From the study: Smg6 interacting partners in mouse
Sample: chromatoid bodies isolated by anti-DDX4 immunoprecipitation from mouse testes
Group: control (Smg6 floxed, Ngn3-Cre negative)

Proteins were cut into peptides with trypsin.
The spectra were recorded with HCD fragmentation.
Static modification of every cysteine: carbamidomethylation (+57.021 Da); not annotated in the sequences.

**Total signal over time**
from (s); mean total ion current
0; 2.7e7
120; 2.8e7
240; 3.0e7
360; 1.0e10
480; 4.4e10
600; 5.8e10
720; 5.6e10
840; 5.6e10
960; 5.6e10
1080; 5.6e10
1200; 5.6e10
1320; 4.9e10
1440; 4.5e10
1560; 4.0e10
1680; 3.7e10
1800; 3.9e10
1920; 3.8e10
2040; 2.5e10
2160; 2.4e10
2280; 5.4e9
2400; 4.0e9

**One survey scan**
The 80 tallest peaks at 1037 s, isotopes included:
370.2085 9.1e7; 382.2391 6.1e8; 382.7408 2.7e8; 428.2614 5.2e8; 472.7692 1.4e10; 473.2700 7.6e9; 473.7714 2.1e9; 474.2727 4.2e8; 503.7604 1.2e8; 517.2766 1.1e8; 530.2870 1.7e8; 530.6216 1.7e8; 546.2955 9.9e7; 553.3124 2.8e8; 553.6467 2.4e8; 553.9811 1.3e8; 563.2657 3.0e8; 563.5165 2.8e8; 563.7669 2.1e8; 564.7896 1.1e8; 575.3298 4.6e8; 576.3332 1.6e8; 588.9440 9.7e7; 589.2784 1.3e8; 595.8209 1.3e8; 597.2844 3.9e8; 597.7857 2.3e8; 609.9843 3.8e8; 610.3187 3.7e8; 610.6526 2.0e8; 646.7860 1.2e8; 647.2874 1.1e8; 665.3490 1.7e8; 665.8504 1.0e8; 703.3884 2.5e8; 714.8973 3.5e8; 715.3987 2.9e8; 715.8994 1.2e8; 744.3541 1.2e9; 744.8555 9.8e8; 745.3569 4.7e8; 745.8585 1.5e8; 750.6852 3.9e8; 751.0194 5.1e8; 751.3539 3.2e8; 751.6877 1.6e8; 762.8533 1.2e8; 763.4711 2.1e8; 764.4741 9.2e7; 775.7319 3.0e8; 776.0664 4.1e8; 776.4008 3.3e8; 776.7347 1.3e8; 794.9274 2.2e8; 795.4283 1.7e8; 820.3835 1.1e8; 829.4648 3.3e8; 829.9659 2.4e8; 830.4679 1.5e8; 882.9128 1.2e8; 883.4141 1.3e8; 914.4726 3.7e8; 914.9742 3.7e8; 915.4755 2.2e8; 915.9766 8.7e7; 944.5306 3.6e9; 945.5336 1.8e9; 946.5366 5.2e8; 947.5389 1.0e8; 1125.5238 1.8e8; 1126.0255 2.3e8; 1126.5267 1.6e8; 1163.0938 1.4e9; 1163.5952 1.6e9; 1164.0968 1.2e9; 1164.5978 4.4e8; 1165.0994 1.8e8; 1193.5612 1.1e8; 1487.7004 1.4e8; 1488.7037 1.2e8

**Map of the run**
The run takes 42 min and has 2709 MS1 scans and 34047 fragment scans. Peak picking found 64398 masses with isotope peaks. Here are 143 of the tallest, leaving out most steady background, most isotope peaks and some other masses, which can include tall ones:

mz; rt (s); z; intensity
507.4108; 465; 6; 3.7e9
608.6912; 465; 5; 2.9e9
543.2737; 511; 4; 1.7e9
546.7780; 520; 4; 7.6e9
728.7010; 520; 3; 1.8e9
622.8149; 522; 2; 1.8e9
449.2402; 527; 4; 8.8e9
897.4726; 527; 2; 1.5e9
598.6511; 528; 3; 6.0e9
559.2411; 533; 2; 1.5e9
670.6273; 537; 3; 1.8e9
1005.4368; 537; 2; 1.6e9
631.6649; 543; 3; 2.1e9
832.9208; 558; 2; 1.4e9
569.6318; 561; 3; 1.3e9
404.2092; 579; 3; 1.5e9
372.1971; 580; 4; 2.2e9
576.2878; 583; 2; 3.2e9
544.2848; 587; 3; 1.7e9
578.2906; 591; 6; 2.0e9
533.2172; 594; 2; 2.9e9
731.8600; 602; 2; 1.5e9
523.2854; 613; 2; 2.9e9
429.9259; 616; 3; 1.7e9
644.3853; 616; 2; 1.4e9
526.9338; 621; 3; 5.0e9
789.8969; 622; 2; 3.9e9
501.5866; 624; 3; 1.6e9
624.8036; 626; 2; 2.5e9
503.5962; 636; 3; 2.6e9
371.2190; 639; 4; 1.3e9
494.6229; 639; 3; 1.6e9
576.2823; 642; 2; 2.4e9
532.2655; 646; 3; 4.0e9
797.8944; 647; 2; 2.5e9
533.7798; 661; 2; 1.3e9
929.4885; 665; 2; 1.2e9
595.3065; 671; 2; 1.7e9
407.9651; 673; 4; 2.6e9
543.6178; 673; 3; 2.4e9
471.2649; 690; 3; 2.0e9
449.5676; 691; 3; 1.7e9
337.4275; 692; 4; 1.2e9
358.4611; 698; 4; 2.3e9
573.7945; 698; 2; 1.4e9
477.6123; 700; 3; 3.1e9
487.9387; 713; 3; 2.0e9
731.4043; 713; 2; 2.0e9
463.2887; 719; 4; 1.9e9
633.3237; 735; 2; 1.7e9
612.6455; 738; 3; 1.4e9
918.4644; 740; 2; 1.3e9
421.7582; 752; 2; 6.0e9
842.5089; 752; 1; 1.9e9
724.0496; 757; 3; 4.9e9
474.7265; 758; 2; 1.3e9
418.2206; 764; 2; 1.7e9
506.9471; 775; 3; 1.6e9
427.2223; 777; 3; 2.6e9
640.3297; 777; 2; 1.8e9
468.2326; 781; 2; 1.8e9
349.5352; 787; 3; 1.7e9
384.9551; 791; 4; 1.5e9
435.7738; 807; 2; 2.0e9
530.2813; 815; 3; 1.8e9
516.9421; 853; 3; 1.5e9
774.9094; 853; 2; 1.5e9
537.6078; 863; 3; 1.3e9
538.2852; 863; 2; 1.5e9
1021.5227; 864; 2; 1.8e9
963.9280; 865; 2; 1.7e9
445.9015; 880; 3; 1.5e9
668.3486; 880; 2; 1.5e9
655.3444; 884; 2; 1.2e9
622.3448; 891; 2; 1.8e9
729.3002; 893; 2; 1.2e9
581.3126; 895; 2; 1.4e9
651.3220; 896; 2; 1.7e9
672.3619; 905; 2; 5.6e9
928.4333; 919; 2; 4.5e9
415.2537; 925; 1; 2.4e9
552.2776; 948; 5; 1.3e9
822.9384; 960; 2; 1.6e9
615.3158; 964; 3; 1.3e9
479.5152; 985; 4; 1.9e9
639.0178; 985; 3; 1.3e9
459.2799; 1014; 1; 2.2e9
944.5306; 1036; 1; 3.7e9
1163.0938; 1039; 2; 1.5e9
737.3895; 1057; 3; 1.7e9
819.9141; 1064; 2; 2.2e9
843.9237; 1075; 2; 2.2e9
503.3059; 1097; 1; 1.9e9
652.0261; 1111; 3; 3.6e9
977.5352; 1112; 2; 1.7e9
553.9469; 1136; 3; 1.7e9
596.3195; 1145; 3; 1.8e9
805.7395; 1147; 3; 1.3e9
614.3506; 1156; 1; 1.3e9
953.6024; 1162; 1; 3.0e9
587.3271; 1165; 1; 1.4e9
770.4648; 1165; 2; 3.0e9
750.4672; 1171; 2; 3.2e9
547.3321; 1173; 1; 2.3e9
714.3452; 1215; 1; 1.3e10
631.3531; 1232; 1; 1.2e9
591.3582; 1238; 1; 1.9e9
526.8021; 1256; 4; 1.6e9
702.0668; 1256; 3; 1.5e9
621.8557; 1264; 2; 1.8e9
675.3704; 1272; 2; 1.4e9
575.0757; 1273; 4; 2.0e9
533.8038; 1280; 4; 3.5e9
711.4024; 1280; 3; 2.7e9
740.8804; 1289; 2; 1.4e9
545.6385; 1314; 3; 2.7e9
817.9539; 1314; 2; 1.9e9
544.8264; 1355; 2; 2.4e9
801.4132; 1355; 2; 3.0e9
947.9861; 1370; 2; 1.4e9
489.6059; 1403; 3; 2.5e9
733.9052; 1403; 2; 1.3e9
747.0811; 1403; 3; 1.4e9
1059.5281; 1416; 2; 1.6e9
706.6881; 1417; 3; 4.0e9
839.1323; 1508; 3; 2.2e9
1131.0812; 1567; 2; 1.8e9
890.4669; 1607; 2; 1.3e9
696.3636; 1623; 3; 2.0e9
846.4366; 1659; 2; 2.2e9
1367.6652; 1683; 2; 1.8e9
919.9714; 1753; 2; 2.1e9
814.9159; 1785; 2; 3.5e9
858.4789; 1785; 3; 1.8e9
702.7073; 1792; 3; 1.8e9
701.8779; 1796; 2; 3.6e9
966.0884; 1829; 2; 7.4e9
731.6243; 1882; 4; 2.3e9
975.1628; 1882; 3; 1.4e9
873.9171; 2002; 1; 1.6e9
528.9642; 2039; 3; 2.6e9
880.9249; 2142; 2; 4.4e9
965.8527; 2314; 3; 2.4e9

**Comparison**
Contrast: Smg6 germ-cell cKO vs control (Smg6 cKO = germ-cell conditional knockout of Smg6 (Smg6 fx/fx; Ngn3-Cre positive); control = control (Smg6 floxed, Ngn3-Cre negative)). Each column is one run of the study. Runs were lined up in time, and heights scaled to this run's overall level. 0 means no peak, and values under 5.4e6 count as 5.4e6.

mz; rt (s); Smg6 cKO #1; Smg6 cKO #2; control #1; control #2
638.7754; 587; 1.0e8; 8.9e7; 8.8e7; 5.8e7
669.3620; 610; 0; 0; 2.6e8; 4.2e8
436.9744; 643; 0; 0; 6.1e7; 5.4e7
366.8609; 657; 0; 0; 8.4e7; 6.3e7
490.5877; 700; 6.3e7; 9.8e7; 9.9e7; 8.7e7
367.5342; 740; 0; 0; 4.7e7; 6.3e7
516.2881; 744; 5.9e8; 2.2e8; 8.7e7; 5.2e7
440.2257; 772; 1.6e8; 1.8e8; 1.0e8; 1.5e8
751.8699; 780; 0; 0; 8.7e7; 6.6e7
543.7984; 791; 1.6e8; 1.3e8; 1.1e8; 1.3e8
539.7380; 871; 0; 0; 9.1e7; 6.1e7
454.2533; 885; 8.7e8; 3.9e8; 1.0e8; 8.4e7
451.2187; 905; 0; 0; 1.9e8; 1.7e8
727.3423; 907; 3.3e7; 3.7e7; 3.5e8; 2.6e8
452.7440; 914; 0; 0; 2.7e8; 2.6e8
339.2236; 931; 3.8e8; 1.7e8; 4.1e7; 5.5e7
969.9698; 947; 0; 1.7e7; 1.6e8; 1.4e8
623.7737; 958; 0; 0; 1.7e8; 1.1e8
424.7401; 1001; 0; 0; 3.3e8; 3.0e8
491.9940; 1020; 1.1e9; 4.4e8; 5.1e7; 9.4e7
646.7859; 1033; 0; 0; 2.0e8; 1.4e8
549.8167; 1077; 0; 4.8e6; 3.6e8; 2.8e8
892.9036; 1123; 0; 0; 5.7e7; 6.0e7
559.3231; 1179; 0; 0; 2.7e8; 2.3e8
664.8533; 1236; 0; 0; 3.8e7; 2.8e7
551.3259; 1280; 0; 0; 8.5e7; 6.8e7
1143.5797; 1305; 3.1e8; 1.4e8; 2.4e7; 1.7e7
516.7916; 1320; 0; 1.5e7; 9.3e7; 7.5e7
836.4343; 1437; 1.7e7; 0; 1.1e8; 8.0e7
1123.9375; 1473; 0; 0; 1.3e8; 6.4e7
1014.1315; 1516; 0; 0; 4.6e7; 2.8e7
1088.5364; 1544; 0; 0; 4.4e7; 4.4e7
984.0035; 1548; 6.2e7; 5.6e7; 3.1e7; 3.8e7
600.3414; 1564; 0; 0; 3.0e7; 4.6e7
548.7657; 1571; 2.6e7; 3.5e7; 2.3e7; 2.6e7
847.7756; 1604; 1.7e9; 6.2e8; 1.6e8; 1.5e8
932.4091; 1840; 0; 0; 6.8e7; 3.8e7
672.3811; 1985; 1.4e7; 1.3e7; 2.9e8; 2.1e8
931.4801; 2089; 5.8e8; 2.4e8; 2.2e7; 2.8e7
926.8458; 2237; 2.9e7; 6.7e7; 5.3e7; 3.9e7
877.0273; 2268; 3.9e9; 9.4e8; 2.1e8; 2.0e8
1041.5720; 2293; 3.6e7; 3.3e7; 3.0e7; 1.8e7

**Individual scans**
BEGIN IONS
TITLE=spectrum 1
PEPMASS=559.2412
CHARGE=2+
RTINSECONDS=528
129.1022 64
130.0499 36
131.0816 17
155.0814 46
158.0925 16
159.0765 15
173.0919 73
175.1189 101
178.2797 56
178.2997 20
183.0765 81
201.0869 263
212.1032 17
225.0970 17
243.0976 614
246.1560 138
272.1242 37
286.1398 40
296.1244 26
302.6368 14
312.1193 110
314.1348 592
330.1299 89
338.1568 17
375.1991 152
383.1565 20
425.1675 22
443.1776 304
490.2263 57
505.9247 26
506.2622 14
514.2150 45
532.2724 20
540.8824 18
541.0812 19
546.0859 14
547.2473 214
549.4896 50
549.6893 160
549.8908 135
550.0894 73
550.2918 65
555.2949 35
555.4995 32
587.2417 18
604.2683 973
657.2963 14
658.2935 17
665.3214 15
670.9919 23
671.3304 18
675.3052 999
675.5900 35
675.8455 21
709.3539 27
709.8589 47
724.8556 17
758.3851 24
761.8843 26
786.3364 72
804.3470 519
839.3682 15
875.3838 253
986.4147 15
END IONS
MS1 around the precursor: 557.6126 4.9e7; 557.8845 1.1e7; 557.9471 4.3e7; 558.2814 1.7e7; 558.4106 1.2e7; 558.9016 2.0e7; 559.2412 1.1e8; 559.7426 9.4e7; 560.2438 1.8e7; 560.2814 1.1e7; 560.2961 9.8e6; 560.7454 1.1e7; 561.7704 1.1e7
Labelled peaks: 158.0925 = y1-NH3; 173.0919 = int. EA-CO; 175.1189 = y1; 183.0765 = int. EA-H2O; 201.0869 = int. EA; 243.0976 = b2; 246.1560 = y2; 272.1242 = int. AEA; 286.1398 = a3; 296.1244 = b3-H2O; 302.6368 = y6++; 312.1193 = int. EAE-H2O; 314.1348 = b3; 330.1299 = int. EAE; 338.1568 = y7++; 375.1991 = y3; 425.1675 = b4-H2O; 443.1776 = b4; 490.2263 = y4; 514.2150 = b5; 547.2473 = y5; 587.2417 = y6-NH3; 604.2683 = y6; 657.2963 = y7-H2O; 675.3052 = y7; 786.3364 = y8-H2O; 804.3470 = y8; 875.3838 = y9; 986.4147 = y10-H2O
Match: (+42.01)-AEAEAGGDEAR (almost certain, 99%)
Protein: Glycerol-3-phosphate phosphatase (Pgp, Q8CHP8)

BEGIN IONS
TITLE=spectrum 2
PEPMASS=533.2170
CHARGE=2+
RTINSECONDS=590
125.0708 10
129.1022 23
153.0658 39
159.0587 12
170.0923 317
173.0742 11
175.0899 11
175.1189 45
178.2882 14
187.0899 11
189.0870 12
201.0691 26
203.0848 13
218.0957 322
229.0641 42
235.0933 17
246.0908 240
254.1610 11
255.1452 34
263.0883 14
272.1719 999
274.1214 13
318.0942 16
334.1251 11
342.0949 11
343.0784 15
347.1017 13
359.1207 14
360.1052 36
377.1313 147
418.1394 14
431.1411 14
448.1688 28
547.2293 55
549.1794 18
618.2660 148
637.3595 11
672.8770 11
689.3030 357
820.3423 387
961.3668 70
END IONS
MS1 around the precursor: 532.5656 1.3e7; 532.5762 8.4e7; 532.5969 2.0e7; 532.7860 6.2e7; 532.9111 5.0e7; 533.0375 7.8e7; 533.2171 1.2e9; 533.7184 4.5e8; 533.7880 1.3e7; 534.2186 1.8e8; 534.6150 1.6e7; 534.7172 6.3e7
Labelled peaks: 175.0899 = int. MA-CO; 175.1189 = y1; 203.0848 = int. MA; 218.0957 = a2; 229.0641 = b2-NH3; 235.0933 = int. MM-CO; 246.0908 = b2; 254.1610 = y2-H2O; 255.1452 = y2-NH3; 263.0883 = int. MM; 272.1719 = y2; 274.1214 = y4++; 334.1251 = int. MMA; 347.1017 = int. ACD; 359.1207 = b3-H2O; 360.1052 = b3-NH3; 377.1313 = b3; 418.1394 = int. AACD; 431.1411 = b4-NH3; 448.1688 = b4; 547.2293 = y4; 618.2660 = y5; 689.3030 = y6; 820.3423 = y7
Match: NMMAACDPR (almost certain, 99%)
Protein: Tubulin beta-4B chain (Tubb4b, P68372) (or a close relative)

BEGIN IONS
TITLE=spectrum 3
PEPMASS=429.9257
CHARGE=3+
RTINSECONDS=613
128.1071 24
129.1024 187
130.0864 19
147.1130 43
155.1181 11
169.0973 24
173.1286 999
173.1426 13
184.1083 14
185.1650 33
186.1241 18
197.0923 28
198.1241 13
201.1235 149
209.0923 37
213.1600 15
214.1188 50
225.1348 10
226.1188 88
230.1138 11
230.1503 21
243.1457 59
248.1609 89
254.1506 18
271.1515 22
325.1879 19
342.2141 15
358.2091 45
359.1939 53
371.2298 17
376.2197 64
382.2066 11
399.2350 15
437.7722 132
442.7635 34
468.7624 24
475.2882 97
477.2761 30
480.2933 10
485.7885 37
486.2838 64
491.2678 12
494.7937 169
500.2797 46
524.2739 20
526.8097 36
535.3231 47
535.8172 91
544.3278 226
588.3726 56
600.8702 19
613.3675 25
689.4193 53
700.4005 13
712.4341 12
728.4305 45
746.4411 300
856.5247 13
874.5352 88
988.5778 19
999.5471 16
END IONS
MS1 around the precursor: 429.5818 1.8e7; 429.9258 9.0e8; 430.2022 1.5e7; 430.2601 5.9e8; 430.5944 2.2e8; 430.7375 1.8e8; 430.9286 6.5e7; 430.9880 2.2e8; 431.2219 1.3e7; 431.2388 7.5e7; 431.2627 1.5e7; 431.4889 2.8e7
Labelled peaks: 129.1024 = y1-H2O; 130.0864 = y1-NH3; 147.1130 = y1; 173.1286 = a2; 185.1650 = int. LV-CO; 186.1241 = int. KG; 201.1235 = b2; 213.1600 = int. LV; 214.1188 = int. VN; 230.1138 = int. QT; 230.1503 = y2-H2O; 243.1457 = int. NK; 248.1609 = y2; 342.2141 = int. VNK; 358.2091 = y3-H2O; 359.1939 = y3-NH3; 371.2298 = int. GTLV; 376.2197 = y3; 399.2350 = int. VNKG; 437.7722 = y8++; 475.2882 = y4; 485.7885 = y9-H2O++; 486.2838 = y9-NH3++; 494.7937 = y9++; 535.3231 = y10-H2O++; 535.8172 = y10-NH3++; 544.3278 = y10++; 588.3726 = y5; 600.8702 = y11++; 689.4193 = y6; 700.4005 = b7; 728.4305 = y7-H2O; 746.4411 = y7; 856.5247 = y8-H2O; 874.5352 = y8; 988.5778 = y9
Match: SLVNKGTLVQTK (almost certain, 99%)
Protein: Histone H1.1 (H1-1, P43275)

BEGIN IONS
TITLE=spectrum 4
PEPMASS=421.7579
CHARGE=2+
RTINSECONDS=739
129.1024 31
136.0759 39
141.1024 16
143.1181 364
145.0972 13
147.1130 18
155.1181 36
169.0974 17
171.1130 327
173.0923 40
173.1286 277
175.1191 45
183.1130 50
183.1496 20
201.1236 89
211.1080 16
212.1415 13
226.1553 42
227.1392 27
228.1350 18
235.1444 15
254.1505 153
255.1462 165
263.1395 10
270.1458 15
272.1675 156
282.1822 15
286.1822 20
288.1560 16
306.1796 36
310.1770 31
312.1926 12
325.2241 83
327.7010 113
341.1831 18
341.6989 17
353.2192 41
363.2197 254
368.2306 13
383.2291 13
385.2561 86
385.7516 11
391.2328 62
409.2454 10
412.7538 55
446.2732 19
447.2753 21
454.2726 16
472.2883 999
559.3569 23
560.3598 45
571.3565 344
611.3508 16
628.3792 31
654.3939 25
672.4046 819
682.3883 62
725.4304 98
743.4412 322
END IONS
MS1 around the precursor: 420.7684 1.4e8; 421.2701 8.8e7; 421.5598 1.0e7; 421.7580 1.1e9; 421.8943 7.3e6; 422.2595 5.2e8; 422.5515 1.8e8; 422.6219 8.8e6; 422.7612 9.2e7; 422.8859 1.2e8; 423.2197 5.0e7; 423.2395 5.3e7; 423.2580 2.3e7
Labelled peaks: 143.1181 = a2; 145.0972 = int. AT-CO; 171.1130 = b2; 173.0923 = int. AT; 173.1286 = int. TV-CO; 175.1191 = y1; 183.1130 = int. TV-H2O; 201.1236 = int. TV; 228.1350 = y4-NH3++; 254.1505 = b3-H2O; 255.1462 = y2-NH3; 270.1458 = int. TVS-H2O; 286.1822 = y5++; 288.1560 = int. TVS; 327.7010 = y6-H2O++; 353.2192 = b4-H2O; 363.2197 = y7-H2O++; 368.2306 = y3-NH3; 385.2561 = y3; 412.7538 = prec-H2O++; 454.2726 = y4-H2O; 472.2883 = y4; 571.3565 = y5; 654.3939 = y6-H2O; 672.4046 = y6; 725.4304 = y7-H2O; 743.4412 = y7
Match: VATVSLPR (almost certain, 99%)
Protein: Trypsin (P00761, Sus scrofa), a common contaminant

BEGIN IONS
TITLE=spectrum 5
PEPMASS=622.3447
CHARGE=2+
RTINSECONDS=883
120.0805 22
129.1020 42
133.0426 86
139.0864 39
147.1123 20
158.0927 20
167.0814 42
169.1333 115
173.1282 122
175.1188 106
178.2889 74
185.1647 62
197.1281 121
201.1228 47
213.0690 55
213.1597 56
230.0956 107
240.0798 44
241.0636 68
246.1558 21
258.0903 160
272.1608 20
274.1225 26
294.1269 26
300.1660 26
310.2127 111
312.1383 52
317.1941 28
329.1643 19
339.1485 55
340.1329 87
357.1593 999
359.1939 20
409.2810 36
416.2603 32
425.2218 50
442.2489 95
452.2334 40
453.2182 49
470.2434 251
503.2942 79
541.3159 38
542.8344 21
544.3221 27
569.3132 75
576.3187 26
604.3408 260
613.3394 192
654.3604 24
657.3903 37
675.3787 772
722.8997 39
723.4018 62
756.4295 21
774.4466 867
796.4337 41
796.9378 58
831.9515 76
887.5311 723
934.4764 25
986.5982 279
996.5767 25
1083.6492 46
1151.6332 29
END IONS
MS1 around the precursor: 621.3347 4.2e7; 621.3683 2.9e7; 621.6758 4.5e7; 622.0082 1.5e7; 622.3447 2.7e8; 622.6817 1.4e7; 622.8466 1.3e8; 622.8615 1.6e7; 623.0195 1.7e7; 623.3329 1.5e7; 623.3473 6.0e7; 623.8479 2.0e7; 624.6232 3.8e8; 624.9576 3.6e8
Labelled peaks: 133.0426 = a1; 158.0927 = y1-NH3; 169.1333 = int. PV-CO; 175.1188 = y1; 185.1647 = int. VL-CO; 197.1281 = int. PV; 213.1597 = int. VL; 230.0956 = a2; 240.0798 = b2-H2O; 246.1558 = y2; 258.0903 = b2; 272.1608 = int. VAT; 300.1660 = y3-NH3; 310.2127 = int. PVL; 317.1941 = y3; 329.1643 = a3; 339.1485 = b3-H2O; 357.1593 = b3; 359.1939 = int. VATS; 409.2810 = int. PVLV; 416.2603 = y4; 442.2489 = a4; 452.2334 = b4-H2O; 470.2434 = b4; 503.2942 = y5; 541.3159 = a5; 569.3132 = b5; 604.3408 = y6; 613.3394 = prec-H2O++; 675.3787 = y7; 756.4295 = y8-H2O; 774.4466 = y8; 887.5311 = y9; 986.5982 = y10; 1083.6492 = y11
Match: CPVLVATSVAAR (almost certain, 99%)
Protein: ATP-dependent RNA helicase DDX4 (Ddx4, Q61496)

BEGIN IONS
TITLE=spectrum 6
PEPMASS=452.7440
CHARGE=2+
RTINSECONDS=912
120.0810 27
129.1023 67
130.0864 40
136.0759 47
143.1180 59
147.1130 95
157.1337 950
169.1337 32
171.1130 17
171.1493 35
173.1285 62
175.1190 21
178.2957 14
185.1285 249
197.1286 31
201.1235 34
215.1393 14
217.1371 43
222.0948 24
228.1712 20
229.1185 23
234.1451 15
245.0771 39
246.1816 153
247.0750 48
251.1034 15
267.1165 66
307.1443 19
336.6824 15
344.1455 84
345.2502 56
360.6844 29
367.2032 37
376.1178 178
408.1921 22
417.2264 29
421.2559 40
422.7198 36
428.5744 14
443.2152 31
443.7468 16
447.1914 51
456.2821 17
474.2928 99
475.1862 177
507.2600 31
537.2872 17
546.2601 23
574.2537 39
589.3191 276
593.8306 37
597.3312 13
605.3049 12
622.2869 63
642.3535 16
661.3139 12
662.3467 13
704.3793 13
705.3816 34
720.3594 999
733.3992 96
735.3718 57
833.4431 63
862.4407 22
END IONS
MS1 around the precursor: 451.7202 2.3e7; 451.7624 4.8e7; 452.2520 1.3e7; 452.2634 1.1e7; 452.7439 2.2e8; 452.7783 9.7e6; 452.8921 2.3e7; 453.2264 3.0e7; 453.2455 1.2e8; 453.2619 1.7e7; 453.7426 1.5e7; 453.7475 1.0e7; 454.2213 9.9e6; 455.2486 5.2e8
Labelled peaks: 129.1023 = y1-H2O; 130.0864 = y1-NH3; 147.1130 = y1; 157.1337 = a2; 185.1285 = b2; 201.1235 = int. EV-CO; 228.1712 = y2-H2O; 229.1185 = int. EV; 245.0771 = int. DE; 246.1816 = y2; 247.0750 = int. MD; 344.1455 = int. DEV; 345.2502 = y3; 360.6844 = y6++; 376.1178 = int. MDE; 417.2264 = y7++; 443.2152 = int. DEVV; 456.2821 = y4-H2O; 474.2928 = y4; 475.1862 = int. MDEV; 589.3191 = y5; 720.3594 = y6; 833.4431 = y7
Match: ALMDEVVK (almost certain, 99%)
Protein: Phosphoglycerate kinase 2 (Pgk2, P09041)

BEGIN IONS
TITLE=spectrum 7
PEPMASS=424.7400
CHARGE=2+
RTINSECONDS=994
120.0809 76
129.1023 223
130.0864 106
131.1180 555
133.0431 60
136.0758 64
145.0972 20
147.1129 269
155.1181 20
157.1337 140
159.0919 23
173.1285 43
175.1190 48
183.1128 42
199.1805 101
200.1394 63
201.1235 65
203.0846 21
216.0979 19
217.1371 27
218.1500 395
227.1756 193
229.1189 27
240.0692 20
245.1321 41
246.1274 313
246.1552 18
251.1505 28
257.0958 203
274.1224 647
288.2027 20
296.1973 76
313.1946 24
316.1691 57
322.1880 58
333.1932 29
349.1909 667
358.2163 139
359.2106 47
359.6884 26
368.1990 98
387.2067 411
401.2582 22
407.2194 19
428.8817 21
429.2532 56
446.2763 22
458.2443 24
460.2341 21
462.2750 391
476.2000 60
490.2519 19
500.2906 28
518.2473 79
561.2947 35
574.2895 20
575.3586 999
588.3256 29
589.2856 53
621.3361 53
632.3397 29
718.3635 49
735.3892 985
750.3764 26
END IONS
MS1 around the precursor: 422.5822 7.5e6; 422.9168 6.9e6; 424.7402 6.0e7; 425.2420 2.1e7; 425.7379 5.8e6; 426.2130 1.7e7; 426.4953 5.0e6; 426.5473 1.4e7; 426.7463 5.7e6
Labelled peaks: 129.1023 = y1-H2O; 130.0864 = y1-NH3; 133.0431 = immonium C(cam); 147.1129 = y1; 199.1805 = int. LI-CO; 200.1394 = y2-H2O; 201.1235 = y2-NH3; 203.0846 = int. MA; 217.1371 = int. IM-CO; 218.1500 = y2; 227.1756 = int. LI; 245.1321 = int. IM; 246.1274 = a2; 274.1224 = b2; 316.1691 = int. IMA; 349.1909 = y3; 358.2163 = int. LIM; 359.2106 = a3; 359.6884 = y6-NH3++; 368.1990 = y6++; 387.2067 = b3; 429.2532 = int. LIMA; 462.2750 = y4; 500.2906 = b4; 518.2473 = int. CLIM; 575.3586 = y5; 718.3635 = y6-NH3; 735.3892 = y6
Match: LCLIMAK (almost certain, 99%)
Protein: A-kinase anchor protein 4 (Akap4, Q60662)

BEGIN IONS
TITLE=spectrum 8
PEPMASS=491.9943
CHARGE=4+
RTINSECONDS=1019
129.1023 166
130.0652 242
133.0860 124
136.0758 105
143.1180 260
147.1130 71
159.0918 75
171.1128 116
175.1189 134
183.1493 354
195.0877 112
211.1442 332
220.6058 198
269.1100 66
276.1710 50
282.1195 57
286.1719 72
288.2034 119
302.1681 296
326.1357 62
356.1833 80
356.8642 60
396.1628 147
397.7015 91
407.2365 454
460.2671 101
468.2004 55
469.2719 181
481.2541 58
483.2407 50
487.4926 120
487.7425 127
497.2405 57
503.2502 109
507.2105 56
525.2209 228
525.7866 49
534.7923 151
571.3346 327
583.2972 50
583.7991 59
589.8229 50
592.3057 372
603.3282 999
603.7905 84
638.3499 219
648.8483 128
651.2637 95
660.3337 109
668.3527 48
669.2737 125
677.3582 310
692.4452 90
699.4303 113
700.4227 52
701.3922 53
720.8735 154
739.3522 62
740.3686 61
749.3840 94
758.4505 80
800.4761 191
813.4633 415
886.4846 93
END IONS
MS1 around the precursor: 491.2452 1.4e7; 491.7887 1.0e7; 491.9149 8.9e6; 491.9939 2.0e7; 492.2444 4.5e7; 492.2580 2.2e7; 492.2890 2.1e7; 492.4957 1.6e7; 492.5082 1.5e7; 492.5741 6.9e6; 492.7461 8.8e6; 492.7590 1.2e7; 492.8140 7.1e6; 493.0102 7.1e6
Labelled peaks: 143.1180 = int. GL-CO; 159.0918 = immonium W; 171.1128 = int. GL; 175.1189 = y1; 195.0877 = b2; 282.1195 = b3; 286.1719 = y4++; 288.2034 = y2; 326.1357 = b7-H2O++; 356.8642 = y8+++; 460.2671 = y7-H2O++; 468.2004 = b4; 469.2719 = y7++; 487.4926 = prec-H2O++++; 487.7425 = prec-NH3++++; 507.2105 = b5-H2O; 525.2209 = b5; 525.7866 = y8-H2O++; 534.7923 = y8++; 571.3346 = y4; 583.2972 = y9-H2O++; 583.7991 = y9-H2O++ 13C; 592.3057 = y9++; 648.8483 = y10++; 651.2637 = b7-H2O; 668.3527 = y11-H2O++; 669.2737 = b7; 677.3582 = y11++; 699.4303 = y5; 720.8735 = y12++; 749.3840 = y13++; 800.4761 = y6
Match: HGSWGSGLDMHTKPWIR (almost certain, 99%)
Protein: Betaine--homocysteine S-methyltransferase 1 (Bhmt, O35490)

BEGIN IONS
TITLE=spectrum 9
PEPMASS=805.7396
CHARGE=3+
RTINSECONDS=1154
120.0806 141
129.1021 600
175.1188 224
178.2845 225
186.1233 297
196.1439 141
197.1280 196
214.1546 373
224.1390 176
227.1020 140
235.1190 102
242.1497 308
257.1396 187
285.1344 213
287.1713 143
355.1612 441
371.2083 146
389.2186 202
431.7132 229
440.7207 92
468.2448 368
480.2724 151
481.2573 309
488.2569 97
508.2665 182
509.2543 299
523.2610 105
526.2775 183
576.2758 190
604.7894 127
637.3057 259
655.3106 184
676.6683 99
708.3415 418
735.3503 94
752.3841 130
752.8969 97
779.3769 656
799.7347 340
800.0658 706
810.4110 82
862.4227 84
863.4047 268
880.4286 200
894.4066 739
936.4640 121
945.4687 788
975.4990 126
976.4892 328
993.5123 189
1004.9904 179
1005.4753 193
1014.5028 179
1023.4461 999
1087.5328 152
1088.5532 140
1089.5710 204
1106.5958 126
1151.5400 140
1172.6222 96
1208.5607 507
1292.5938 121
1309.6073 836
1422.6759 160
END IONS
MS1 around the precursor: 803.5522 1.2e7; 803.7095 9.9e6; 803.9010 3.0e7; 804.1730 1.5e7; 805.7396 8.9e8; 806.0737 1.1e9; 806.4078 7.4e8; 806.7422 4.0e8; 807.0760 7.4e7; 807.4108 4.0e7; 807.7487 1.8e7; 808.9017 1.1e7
Labelled peaks: 120.0806 = immonium F; 175.1188 = y1; 186.1233 = int. GK; 214.1546 = a2; 224.1390 = b2-H2O; 227.1020 = int. PE; 235.1190 = int. HP; 242.1497 = b2; 257.1396 = int. FH-CO; 285.1344 = int. FH; 287.1713 = int. TGK; 355.1612 = int. PEQ; 371.2083 = b3-H2O; 389.2186 = b3; 431.7132 = b7-H2O++; 440.7207 = b7++; 468.2448 = int. PEQL; 488.2569 = b8-H2O++; 508.2665 = b4-H2O; 509.2543 = b4-NH3; 523.2610 = y4; 526.2775 = b4; 576.2758 = y10++; 604.7894 = y11++; 637.3057 = y5; 655.3106 = y12++; 708.3415 = y6; 735.3503 = b6-NH3; 752.8969 = b13-NH3++; 779.3769 = y7; 799.7347 = prec-H2O+++; 800.0658 = prec-NH3+++; 810.4110 = b14-NH3++; 862.4227 = b7-H2O; 863.4047 = b7-NH3; 880.4286 = b7; 894.4066 = y8; 936.4640 = y17-H2O++; 945.4687 = y17++; 975.4990 = b8-H2O; 976.4892 = b8-NH3; 993.5123 = b8; 1004.9904 = y18-H2O++; 1005.4753 = y18-NH3++; 1023.4461 = y9; 1087.5328 = y19++; 1089.5710 = b9-NH3; 1106.5958 = b9; 1151.5400 = y10; 1208.5607 = y11; 1292.5938 = y12-NH3; 1309.6073 = y12
Match: QLFHPEQLITGKEDAANNYAR (almost certain, 99%)
Protein: Tubulin alpha-1A chain (Tuba1a, P68369) (or a close relative)

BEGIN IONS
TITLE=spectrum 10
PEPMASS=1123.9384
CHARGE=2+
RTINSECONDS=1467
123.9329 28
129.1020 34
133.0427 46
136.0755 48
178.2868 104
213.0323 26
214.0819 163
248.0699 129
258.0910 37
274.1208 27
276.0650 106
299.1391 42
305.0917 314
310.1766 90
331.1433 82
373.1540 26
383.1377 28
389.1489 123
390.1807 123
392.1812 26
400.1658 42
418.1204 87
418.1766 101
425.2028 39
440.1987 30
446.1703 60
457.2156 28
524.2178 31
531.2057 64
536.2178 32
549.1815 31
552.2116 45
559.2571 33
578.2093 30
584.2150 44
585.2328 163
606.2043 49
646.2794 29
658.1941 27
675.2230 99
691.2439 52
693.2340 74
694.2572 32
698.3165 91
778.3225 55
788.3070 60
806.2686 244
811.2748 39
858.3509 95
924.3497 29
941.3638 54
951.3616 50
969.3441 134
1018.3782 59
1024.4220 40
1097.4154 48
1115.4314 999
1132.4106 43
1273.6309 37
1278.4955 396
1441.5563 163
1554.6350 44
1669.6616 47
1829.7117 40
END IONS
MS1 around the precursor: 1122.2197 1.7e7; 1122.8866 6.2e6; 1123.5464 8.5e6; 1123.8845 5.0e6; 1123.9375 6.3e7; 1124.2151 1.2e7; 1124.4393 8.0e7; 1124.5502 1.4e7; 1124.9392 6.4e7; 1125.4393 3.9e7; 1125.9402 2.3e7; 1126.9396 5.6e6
Labelled peaks: 129.1020 = y1-H2O; 133.0427 = immonium C(cam); 136.0755 = immonium Y; 248.0699 = b2; 258.0910 = int. PC; 274.1208 = int. LC; 276.0650 = int. CD; 305.0917 = b3; 310.1766 = y2; 331.1433 = int. CGL; 389.1489 = int. LCD; 390.1807 = a4; 392.1812 = int. DLY; 400.1658 = b4-H2O; 418.1204 = int. PCC; 418.1766 = b4; 425.2028 = y3; 446.1703 = int. GLCD; 531.2057 = int. PCCL; 549.1815 = int. CLCD; 552.2116 = int. CDLY; 578.2093 = b5; 584.2150 = int. YYPC; 585.2328 = y4; 675.2230 = b6-H2O; 693.2340 = b6; 698.3165 = y5; 788.3070 = b7-H2O; 858.3509 = y6; 951.3616 = b8-H2O; 1018.3782 = y7; 1097.4154 = y8-H2O; 1115.4314 = y8; 1278.4955 = y9; 1441.5563 = y10; 1554.6350 = y11; 1669.6616 = y12; 1829.7117 = y13
Match: SCGLCDLYYPCCLCDYK (almost certain, 99%)
Protein: Outer dense fiber protein 1 (Odf1, Q61999)

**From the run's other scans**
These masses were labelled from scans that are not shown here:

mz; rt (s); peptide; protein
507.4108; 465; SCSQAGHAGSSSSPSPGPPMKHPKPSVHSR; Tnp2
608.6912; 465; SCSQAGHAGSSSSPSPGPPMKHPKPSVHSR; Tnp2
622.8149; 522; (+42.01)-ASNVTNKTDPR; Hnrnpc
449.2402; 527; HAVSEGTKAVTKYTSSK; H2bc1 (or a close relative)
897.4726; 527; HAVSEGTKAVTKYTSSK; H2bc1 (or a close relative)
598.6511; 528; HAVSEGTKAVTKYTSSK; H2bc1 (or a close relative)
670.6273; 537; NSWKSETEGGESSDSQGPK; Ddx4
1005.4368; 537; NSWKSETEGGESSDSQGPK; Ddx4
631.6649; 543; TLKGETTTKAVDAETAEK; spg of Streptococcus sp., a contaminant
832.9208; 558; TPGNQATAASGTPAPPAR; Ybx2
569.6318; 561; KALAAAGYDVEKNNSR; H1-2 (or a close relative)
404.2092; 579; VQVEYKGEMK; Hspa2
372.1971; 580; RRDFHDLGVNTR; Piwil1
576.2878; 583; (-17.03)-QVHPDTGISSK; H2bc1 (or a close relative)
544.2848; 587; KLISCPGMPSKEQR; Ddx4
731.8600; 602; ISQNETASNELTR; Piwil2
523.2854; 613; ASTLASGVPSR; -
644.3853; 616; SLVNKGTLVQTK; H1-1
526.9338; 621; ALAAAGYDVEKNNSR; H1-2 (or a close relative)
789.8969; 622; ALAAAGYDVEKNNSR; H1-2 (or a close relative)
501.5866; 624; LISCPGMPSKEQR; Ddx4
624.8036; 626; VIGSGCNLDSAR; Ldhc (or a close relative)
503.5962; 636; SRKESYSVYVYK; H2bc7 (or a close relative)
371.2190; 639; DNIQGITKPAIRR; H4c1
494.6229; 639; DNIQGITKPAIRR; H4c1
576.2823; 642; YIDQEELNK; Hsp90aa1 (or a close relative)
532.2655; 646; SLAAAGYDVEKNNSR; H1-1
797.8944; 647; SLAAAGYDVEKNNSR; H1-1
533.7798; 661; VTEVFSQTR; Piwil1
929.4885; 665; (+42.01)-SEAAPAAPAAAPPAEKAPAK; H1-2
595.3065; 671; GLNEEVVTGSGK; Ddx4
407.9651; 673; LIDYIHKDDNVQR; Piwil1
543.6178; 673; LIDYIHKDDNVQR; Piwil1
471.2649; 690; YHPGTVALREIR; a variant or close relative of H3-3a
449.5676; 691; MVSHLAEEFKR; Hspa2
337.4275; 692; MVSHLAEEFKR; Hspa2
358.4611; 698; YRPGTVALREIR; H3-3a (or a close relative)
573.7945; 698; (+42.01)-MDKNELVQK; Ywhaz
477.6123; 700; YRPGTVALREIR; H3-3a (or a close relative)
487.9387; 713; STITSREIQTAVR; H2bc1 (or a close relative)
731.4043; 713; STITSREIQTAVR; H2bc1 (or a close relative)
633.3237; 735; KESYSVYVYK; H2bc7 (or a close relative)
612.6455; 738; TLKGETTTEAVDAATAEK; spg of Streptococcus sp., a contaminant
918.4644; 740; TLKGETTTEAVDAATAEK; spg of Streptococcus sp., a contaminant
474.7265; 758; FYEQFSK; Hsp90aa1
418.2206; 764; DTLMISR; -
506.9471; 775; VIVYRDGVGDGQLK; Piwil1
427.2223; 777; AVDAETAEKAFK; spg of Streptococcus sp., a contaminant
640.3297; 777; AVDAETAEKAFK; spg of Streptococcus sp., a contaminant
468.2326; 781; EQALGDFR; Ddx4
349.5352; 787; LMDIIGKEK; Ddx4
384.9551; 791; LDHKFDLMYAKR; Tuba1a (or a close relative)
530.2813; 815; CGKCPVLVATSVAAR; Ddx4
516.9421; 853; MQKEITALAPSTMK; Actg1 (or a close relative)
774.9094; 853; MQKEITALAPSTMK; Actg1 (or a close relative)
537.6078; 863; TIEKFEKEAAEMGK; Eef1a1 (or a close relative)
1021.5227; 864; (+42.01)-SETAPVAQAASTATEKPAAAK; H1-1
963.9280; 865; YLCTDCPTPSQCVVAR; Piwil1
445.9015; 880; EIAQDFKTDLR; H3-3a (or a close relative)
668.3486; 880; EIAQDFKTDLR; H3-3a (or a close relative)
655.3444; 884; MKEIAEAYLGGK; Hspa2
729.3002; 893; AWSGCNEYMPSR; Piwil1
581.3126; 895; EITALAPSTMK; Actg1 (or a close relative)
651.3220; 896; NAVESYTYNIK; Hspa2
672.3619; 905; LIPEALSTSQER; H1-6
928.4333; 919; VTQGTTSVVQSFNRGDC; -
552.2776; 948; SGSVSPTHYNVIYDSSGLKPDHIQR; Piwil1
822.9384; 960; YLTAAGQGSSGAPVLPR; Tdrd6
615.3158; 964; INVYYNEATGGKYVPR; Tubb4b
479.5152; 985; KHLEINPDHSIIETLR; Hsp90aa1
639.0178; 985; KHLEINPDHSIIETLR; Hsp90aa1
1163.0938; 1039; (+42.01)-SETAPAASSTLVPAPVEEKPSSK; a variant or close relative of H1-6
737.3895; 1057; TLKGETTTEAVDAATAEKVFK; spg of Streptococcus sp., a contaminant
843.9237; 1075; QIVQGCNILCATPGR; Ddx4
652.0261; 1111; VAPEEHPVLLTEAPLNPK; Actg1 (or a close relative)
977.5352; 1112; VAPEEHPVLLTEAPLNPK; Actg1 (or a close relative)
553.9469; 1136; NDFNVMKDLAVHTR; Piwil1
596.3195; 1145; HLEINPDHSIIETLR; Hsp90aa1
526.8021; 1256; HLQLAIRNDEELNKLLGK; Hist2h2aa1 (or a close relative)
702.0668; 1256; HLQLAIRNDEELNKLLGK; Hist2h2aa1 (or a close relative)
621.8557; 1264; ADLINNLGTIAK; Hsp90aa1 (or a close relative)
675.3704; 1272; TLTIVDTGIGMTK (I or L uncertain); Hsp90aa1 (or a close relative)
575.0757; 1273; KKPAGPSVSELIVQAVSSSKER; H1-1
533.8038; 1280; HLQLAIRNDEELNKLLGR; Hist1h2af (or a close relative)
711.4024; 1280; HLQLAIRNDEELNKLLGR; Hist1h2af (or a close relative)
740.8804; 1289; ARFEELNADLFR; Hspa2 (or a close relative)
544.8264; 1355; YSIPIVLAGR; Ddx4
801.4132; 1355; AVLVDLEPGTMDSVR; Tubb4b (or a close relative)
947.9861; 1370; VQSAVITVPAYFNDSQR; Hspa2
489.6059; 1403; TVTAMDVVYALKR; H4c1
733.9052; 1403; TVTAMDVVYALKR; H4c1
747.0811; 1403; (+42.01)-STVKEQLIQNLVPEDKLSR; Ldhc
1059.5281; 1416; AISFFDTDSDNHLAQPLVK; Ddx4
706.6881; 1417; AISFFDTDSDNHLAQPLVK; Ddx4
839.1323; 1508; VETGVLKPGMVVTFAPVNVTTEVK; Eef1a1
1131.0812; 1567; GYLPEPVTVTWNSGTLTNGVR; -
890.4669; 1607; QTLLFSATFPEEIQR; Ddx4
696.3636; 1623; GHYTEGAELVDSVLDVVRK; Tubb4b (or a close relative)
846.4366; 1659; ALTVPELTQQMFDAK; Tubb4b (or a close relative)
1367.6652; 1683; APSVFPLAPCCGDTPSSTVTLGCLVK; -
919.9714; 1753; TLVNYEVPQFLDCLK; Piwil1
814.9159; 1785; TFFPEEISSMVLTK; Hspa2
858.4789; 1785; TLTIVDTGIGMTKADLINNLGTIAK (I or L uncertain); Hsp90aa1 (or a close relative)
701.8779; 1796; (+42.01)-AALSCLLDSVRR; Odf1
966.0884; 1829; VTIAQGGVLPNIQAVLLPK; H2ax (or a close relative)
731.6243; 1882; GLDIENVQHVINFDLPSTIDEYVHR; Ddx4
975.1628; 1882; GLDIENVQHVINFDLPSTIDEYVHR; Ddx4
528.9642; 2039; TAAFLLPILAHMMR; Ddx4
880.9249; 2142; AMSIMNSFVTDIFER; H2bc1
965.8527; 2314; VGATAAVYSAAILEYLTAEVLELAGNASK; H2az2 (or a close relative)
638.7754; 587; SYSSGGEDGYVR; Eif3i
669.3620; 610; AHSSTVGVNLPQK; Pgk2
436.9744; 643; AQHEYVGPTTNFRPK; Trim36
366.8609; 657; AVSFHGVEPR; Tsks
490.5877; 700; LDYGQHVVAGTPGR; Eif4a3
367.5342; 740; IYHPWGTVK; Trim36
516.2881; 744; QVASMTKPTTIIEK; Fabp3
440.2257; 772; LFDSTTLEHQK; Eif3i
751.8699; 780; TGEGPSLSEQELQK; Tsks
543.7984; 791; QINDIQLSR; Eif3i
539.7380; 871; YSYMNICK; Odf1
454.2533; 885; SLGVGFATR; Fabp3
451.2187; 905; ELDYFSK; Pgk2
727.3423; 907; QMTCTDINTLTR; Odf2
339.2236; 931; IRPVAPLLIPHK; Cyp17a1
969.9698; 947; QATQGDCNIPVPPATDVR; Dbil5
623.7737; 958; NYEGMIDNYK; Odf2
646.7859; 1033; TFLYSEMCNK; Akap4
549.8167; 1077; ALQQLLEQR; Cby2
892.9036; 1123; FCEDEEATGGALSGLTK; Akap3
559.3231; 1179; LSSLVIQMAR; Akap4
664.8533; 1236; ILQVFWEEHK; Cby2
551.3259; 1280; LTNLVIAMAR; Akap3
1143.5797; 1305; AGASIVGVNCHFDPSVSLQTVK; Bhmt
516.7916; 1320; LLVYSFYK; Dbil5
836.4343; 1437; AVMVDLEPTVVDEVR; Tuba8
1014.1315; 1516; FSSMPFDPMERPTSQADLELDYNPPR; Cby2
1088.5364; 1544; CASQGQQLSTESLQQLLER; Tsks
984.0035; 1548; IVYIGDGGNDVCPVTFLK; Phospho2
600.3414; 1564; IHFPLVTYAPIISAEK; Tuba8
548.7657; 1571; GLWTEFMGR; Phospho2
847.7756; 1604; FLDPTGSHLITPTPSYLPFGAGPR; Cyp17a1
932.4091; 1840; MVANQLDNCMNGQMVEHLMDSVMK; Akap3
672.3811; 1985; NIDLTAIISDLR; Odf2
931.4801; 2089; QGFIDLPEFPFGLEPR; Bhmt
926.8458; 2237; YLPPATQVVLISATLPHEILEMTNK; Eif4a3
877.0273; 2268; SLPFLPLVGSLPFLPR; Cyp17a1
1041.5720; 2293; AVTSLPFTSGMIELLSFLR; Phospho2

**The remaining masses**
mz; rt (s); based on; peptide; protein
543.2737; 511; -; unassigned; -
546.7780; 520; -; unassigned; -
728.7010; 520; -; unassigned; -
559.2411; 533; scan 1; (+42.01)-AEAEAGGDEAR; Pgp
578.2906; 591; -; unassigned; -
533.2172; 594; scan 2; NMMAACDPR; Tubb4b (or a close relative)
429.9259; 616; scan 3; SLVNKGTLVQTK; H1-1
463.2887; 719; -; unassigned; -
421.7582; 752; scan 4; VATVSLPR; Trypsin (P00761) of Sus scrofa, a contaminant
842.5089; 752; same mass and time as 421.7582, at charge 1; VATVSLPR; Trypsin (P00761) of Sus scrofa, a contaminant
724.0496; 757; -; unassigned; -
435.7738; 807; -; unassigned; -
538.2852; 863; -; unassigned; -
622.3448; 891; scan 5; CPVLVATSVAAR; Ddx4
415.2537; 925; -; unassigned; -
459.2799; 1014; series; likely an ethoxylated polymer, one of a series 44.026 Da apart in neutral mass; -
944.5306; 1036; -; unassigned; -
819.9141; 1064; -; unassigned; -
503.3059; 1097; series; likely an ethoxylated polymer, one of a series 44.026 Da apart in neutral mass; -
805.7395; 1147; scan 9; QLFHPEQLITGKEDAANNYAR; Tuba1a (or a close relative)
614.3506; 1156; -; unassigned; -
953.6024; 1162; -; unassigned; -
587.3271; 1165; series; likely an ethoxylated polymer, one of a series 44.026 Da apart in neutral mass; -
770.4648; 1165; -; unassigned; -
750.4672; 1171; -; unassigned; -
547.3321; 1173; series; likely an ethoxylated polymer, one of a series 44.026 Da apart in neutral mass; -
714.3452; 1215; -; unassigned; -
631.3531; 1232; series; likely an ethoxylated polymer, one of a series 44.026 Da apart in neutral mass; -
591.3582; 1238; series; likely an ethoxylated polymer, one of a series 44.026 Da apart in neutral mass; -
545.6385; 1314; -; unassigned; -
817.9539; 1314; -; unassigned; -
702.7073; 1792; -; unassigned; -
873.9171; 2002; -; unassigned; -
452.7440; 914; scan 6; ALMDEVVK; Pgk2
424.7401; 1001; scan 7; LCLIMAK; Akap4
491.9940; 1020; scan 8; HGSWGSGLDMHTKPWIR; Bhmt
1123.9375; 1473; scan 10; SCGLCDLYYPCCLCDYK; Odf1

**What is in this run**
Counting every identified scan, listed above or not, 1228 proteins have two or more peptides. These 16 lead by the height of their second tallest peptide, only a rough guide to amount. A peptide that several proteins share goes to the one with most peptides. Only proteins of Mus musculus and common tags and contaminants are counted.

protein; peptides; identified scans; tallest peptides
Histone H2B type 1-A (H2bc1, P70696); 31; 109; 1.4e10 8.8e9 4.4e9
Histone H2AX (H2ax, P27661); 20; 54; 1.4e10 7.4e9 8.1e8
Heat shock-related 70 kDa protein 2 (Hspa2, P17156); 64; 185; 3.5e9 2.9e9 2.1e9
Tubulin beta-4B chain (Tubb4b, P68372); 42; 155; 3.0e9 2.9e9 2.2e9
ATP-dependent RNA helicase DDX4 (Ddx4, Q61496); 82; 185; 4.0e9 2.6e9 2.4e9
Histone H2B type 1-F/J/L (H2bc7, P10853) (or a close relative); 10; 33; 6.6e9 2.6e9 1.7e9
Trypsin (P00761, Sus scrofa), a common contaminant; 7; 18; 6.0e9 2.6e9 2.4e9
Heat shock protein HSP 90-alpha (Hsp90aa1, P07901); 73; 303; 3.1e9 2.4e9 1.9e9
Actin, cytoplasmic 2 (Actg1, P63260); 32; 151; 3.6e9 2.4e9 1.5e9
Piwi-like protein 1 (Piwil1, Q9JMB7); 98; 271; 2.6e9 2.2e9 2.1e9
Elongation factor 1-alpha 1 (Eef1a1, P10126); 37; 107; 3.1e9 2.2e9 1.4e9
Immunoglobulin G-binding protein G (spg, P06654, Streptococcus sp.), a common contaminant; 16; 42; 2.6e9 2.1e9 1.7e9
Histone H3.3 (H3-3a, P84244) (or a close relative); 26; 82; 3.1e9 2.0e9 1.5e9
Histone H1.1 (H1-1, P43275); 14; 36; 4.0e9 2.0e9 1.8e9
Histone H4 (H4c1, P62806); 20; 50; 2.5e9 1.8e9 1.6e9
Tubulin alpha-1A chain (Tuba1a, P68369) (or a close relative); 31; 128; 2.3e9 1.6e9 1.6e9

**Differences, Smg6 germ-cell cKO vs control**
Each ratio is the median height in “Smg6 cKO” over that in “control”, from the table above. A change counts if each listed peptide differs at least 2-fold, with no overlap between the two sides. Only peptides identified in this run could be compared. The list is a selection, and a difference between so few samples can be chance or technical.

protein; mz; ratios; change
Betaine--homocysteine S-methyltransferase 1 (Bhmt, O35490); 491.9940, 1143.5797, 931.4801; 11, 11, 16; higher in Smg6 cKO
Steroid 17-alpha-hydroxylase/17,20 lyase (Cyp17a1, P27786); 877.0273, 847.7756, 339.2236; 12, 7.5, 5.7; higher in Smg6 cKO
Fatty acid-binding protein, heart (Fabp3, P11404); 454.2533, 516.2881; 6.8, 5.8; higher in Smg6 cKO
Pyridoxal phosphate phosphatase PHOSPHO2 (Phospho2, Q9D9M5); 984.0035, 1041.5720, 548.7657; 1.7, 1.4, 1.2; no clear change
Eukaryotic translation initiation factor 3 subunit I (Eif3i, Q9QZD9); 543.7984, 440.2257, 638.7754; 1.2, 1.4, 1.3; no clear change
Eukaryotic initiation factor 4A-III (Eif4a3, Q91VC3); 490.5877, 926.8458; 0.87, 1; no clear change
Protein chibby homolog 2 (Cby2, Q32MG2); 549.8167, 1014.1315, 664.8533; under 0.017, under 0.15, under 0.16; lower in Smg6 cKO
Tubulin alpha-8 chain (Tuba8, Q9JJZ2); 836.4343, 600.3414; 0.12, under 0.14; lower in Smg6 cKO
Diazepam-binding inhibitor-like 5 (Dbil5, O09035); 969.9698, 516.7916; 0.075, 0.12; lower in Smg6 cKO
E3 ubiquitin-protein ligase Trim36 (Trim36, Q80WG7); 436.9744, 367.5342; under 0.094, under 0.098; lower in Smg6 cKO, where it was not detected
A-kinase anchor protein 3 (Akap3, O88987); 551.3259, 932.4091, 892.9036; under 0.071, under 0.1, under 0.092; lower in Smg6 cKO, where it was not detected
Testis-specific serine kinase substrate (Tsks, O54887); 751.8699, 366.8609, 1088.5364; under 0.071, under 0.073, under 0.12; lower in Smg6 cKO, where it was not detected
Outer dense fiber protein 1 (Odf1, Q61999); 1123.9375, 539.7380; under 0.056, under 0.071; lower in Smg6 cKO, where it was not detected
Outer dense fiber protein 2 (Odf2, A3KGV1); 727.3423, 672.3811, 623.7737; 0.11, 0.054, under 0.039; lower in Smg6 cKO
A-kinase anchor protein 4 (Akap4, Q60662); 424.7401, 559.3231, 646.7859; under 0.017, under 0.022, under 0.032; lower in Smg6 cKO, where it was not detected
Phosphoglycerate kinase 2 (Pgk2, P09041); 452.7440, 669.3620, 451.2187; under 0.02, under 0.016, under 0.03; lower in Smg6 cKO, where it was not detected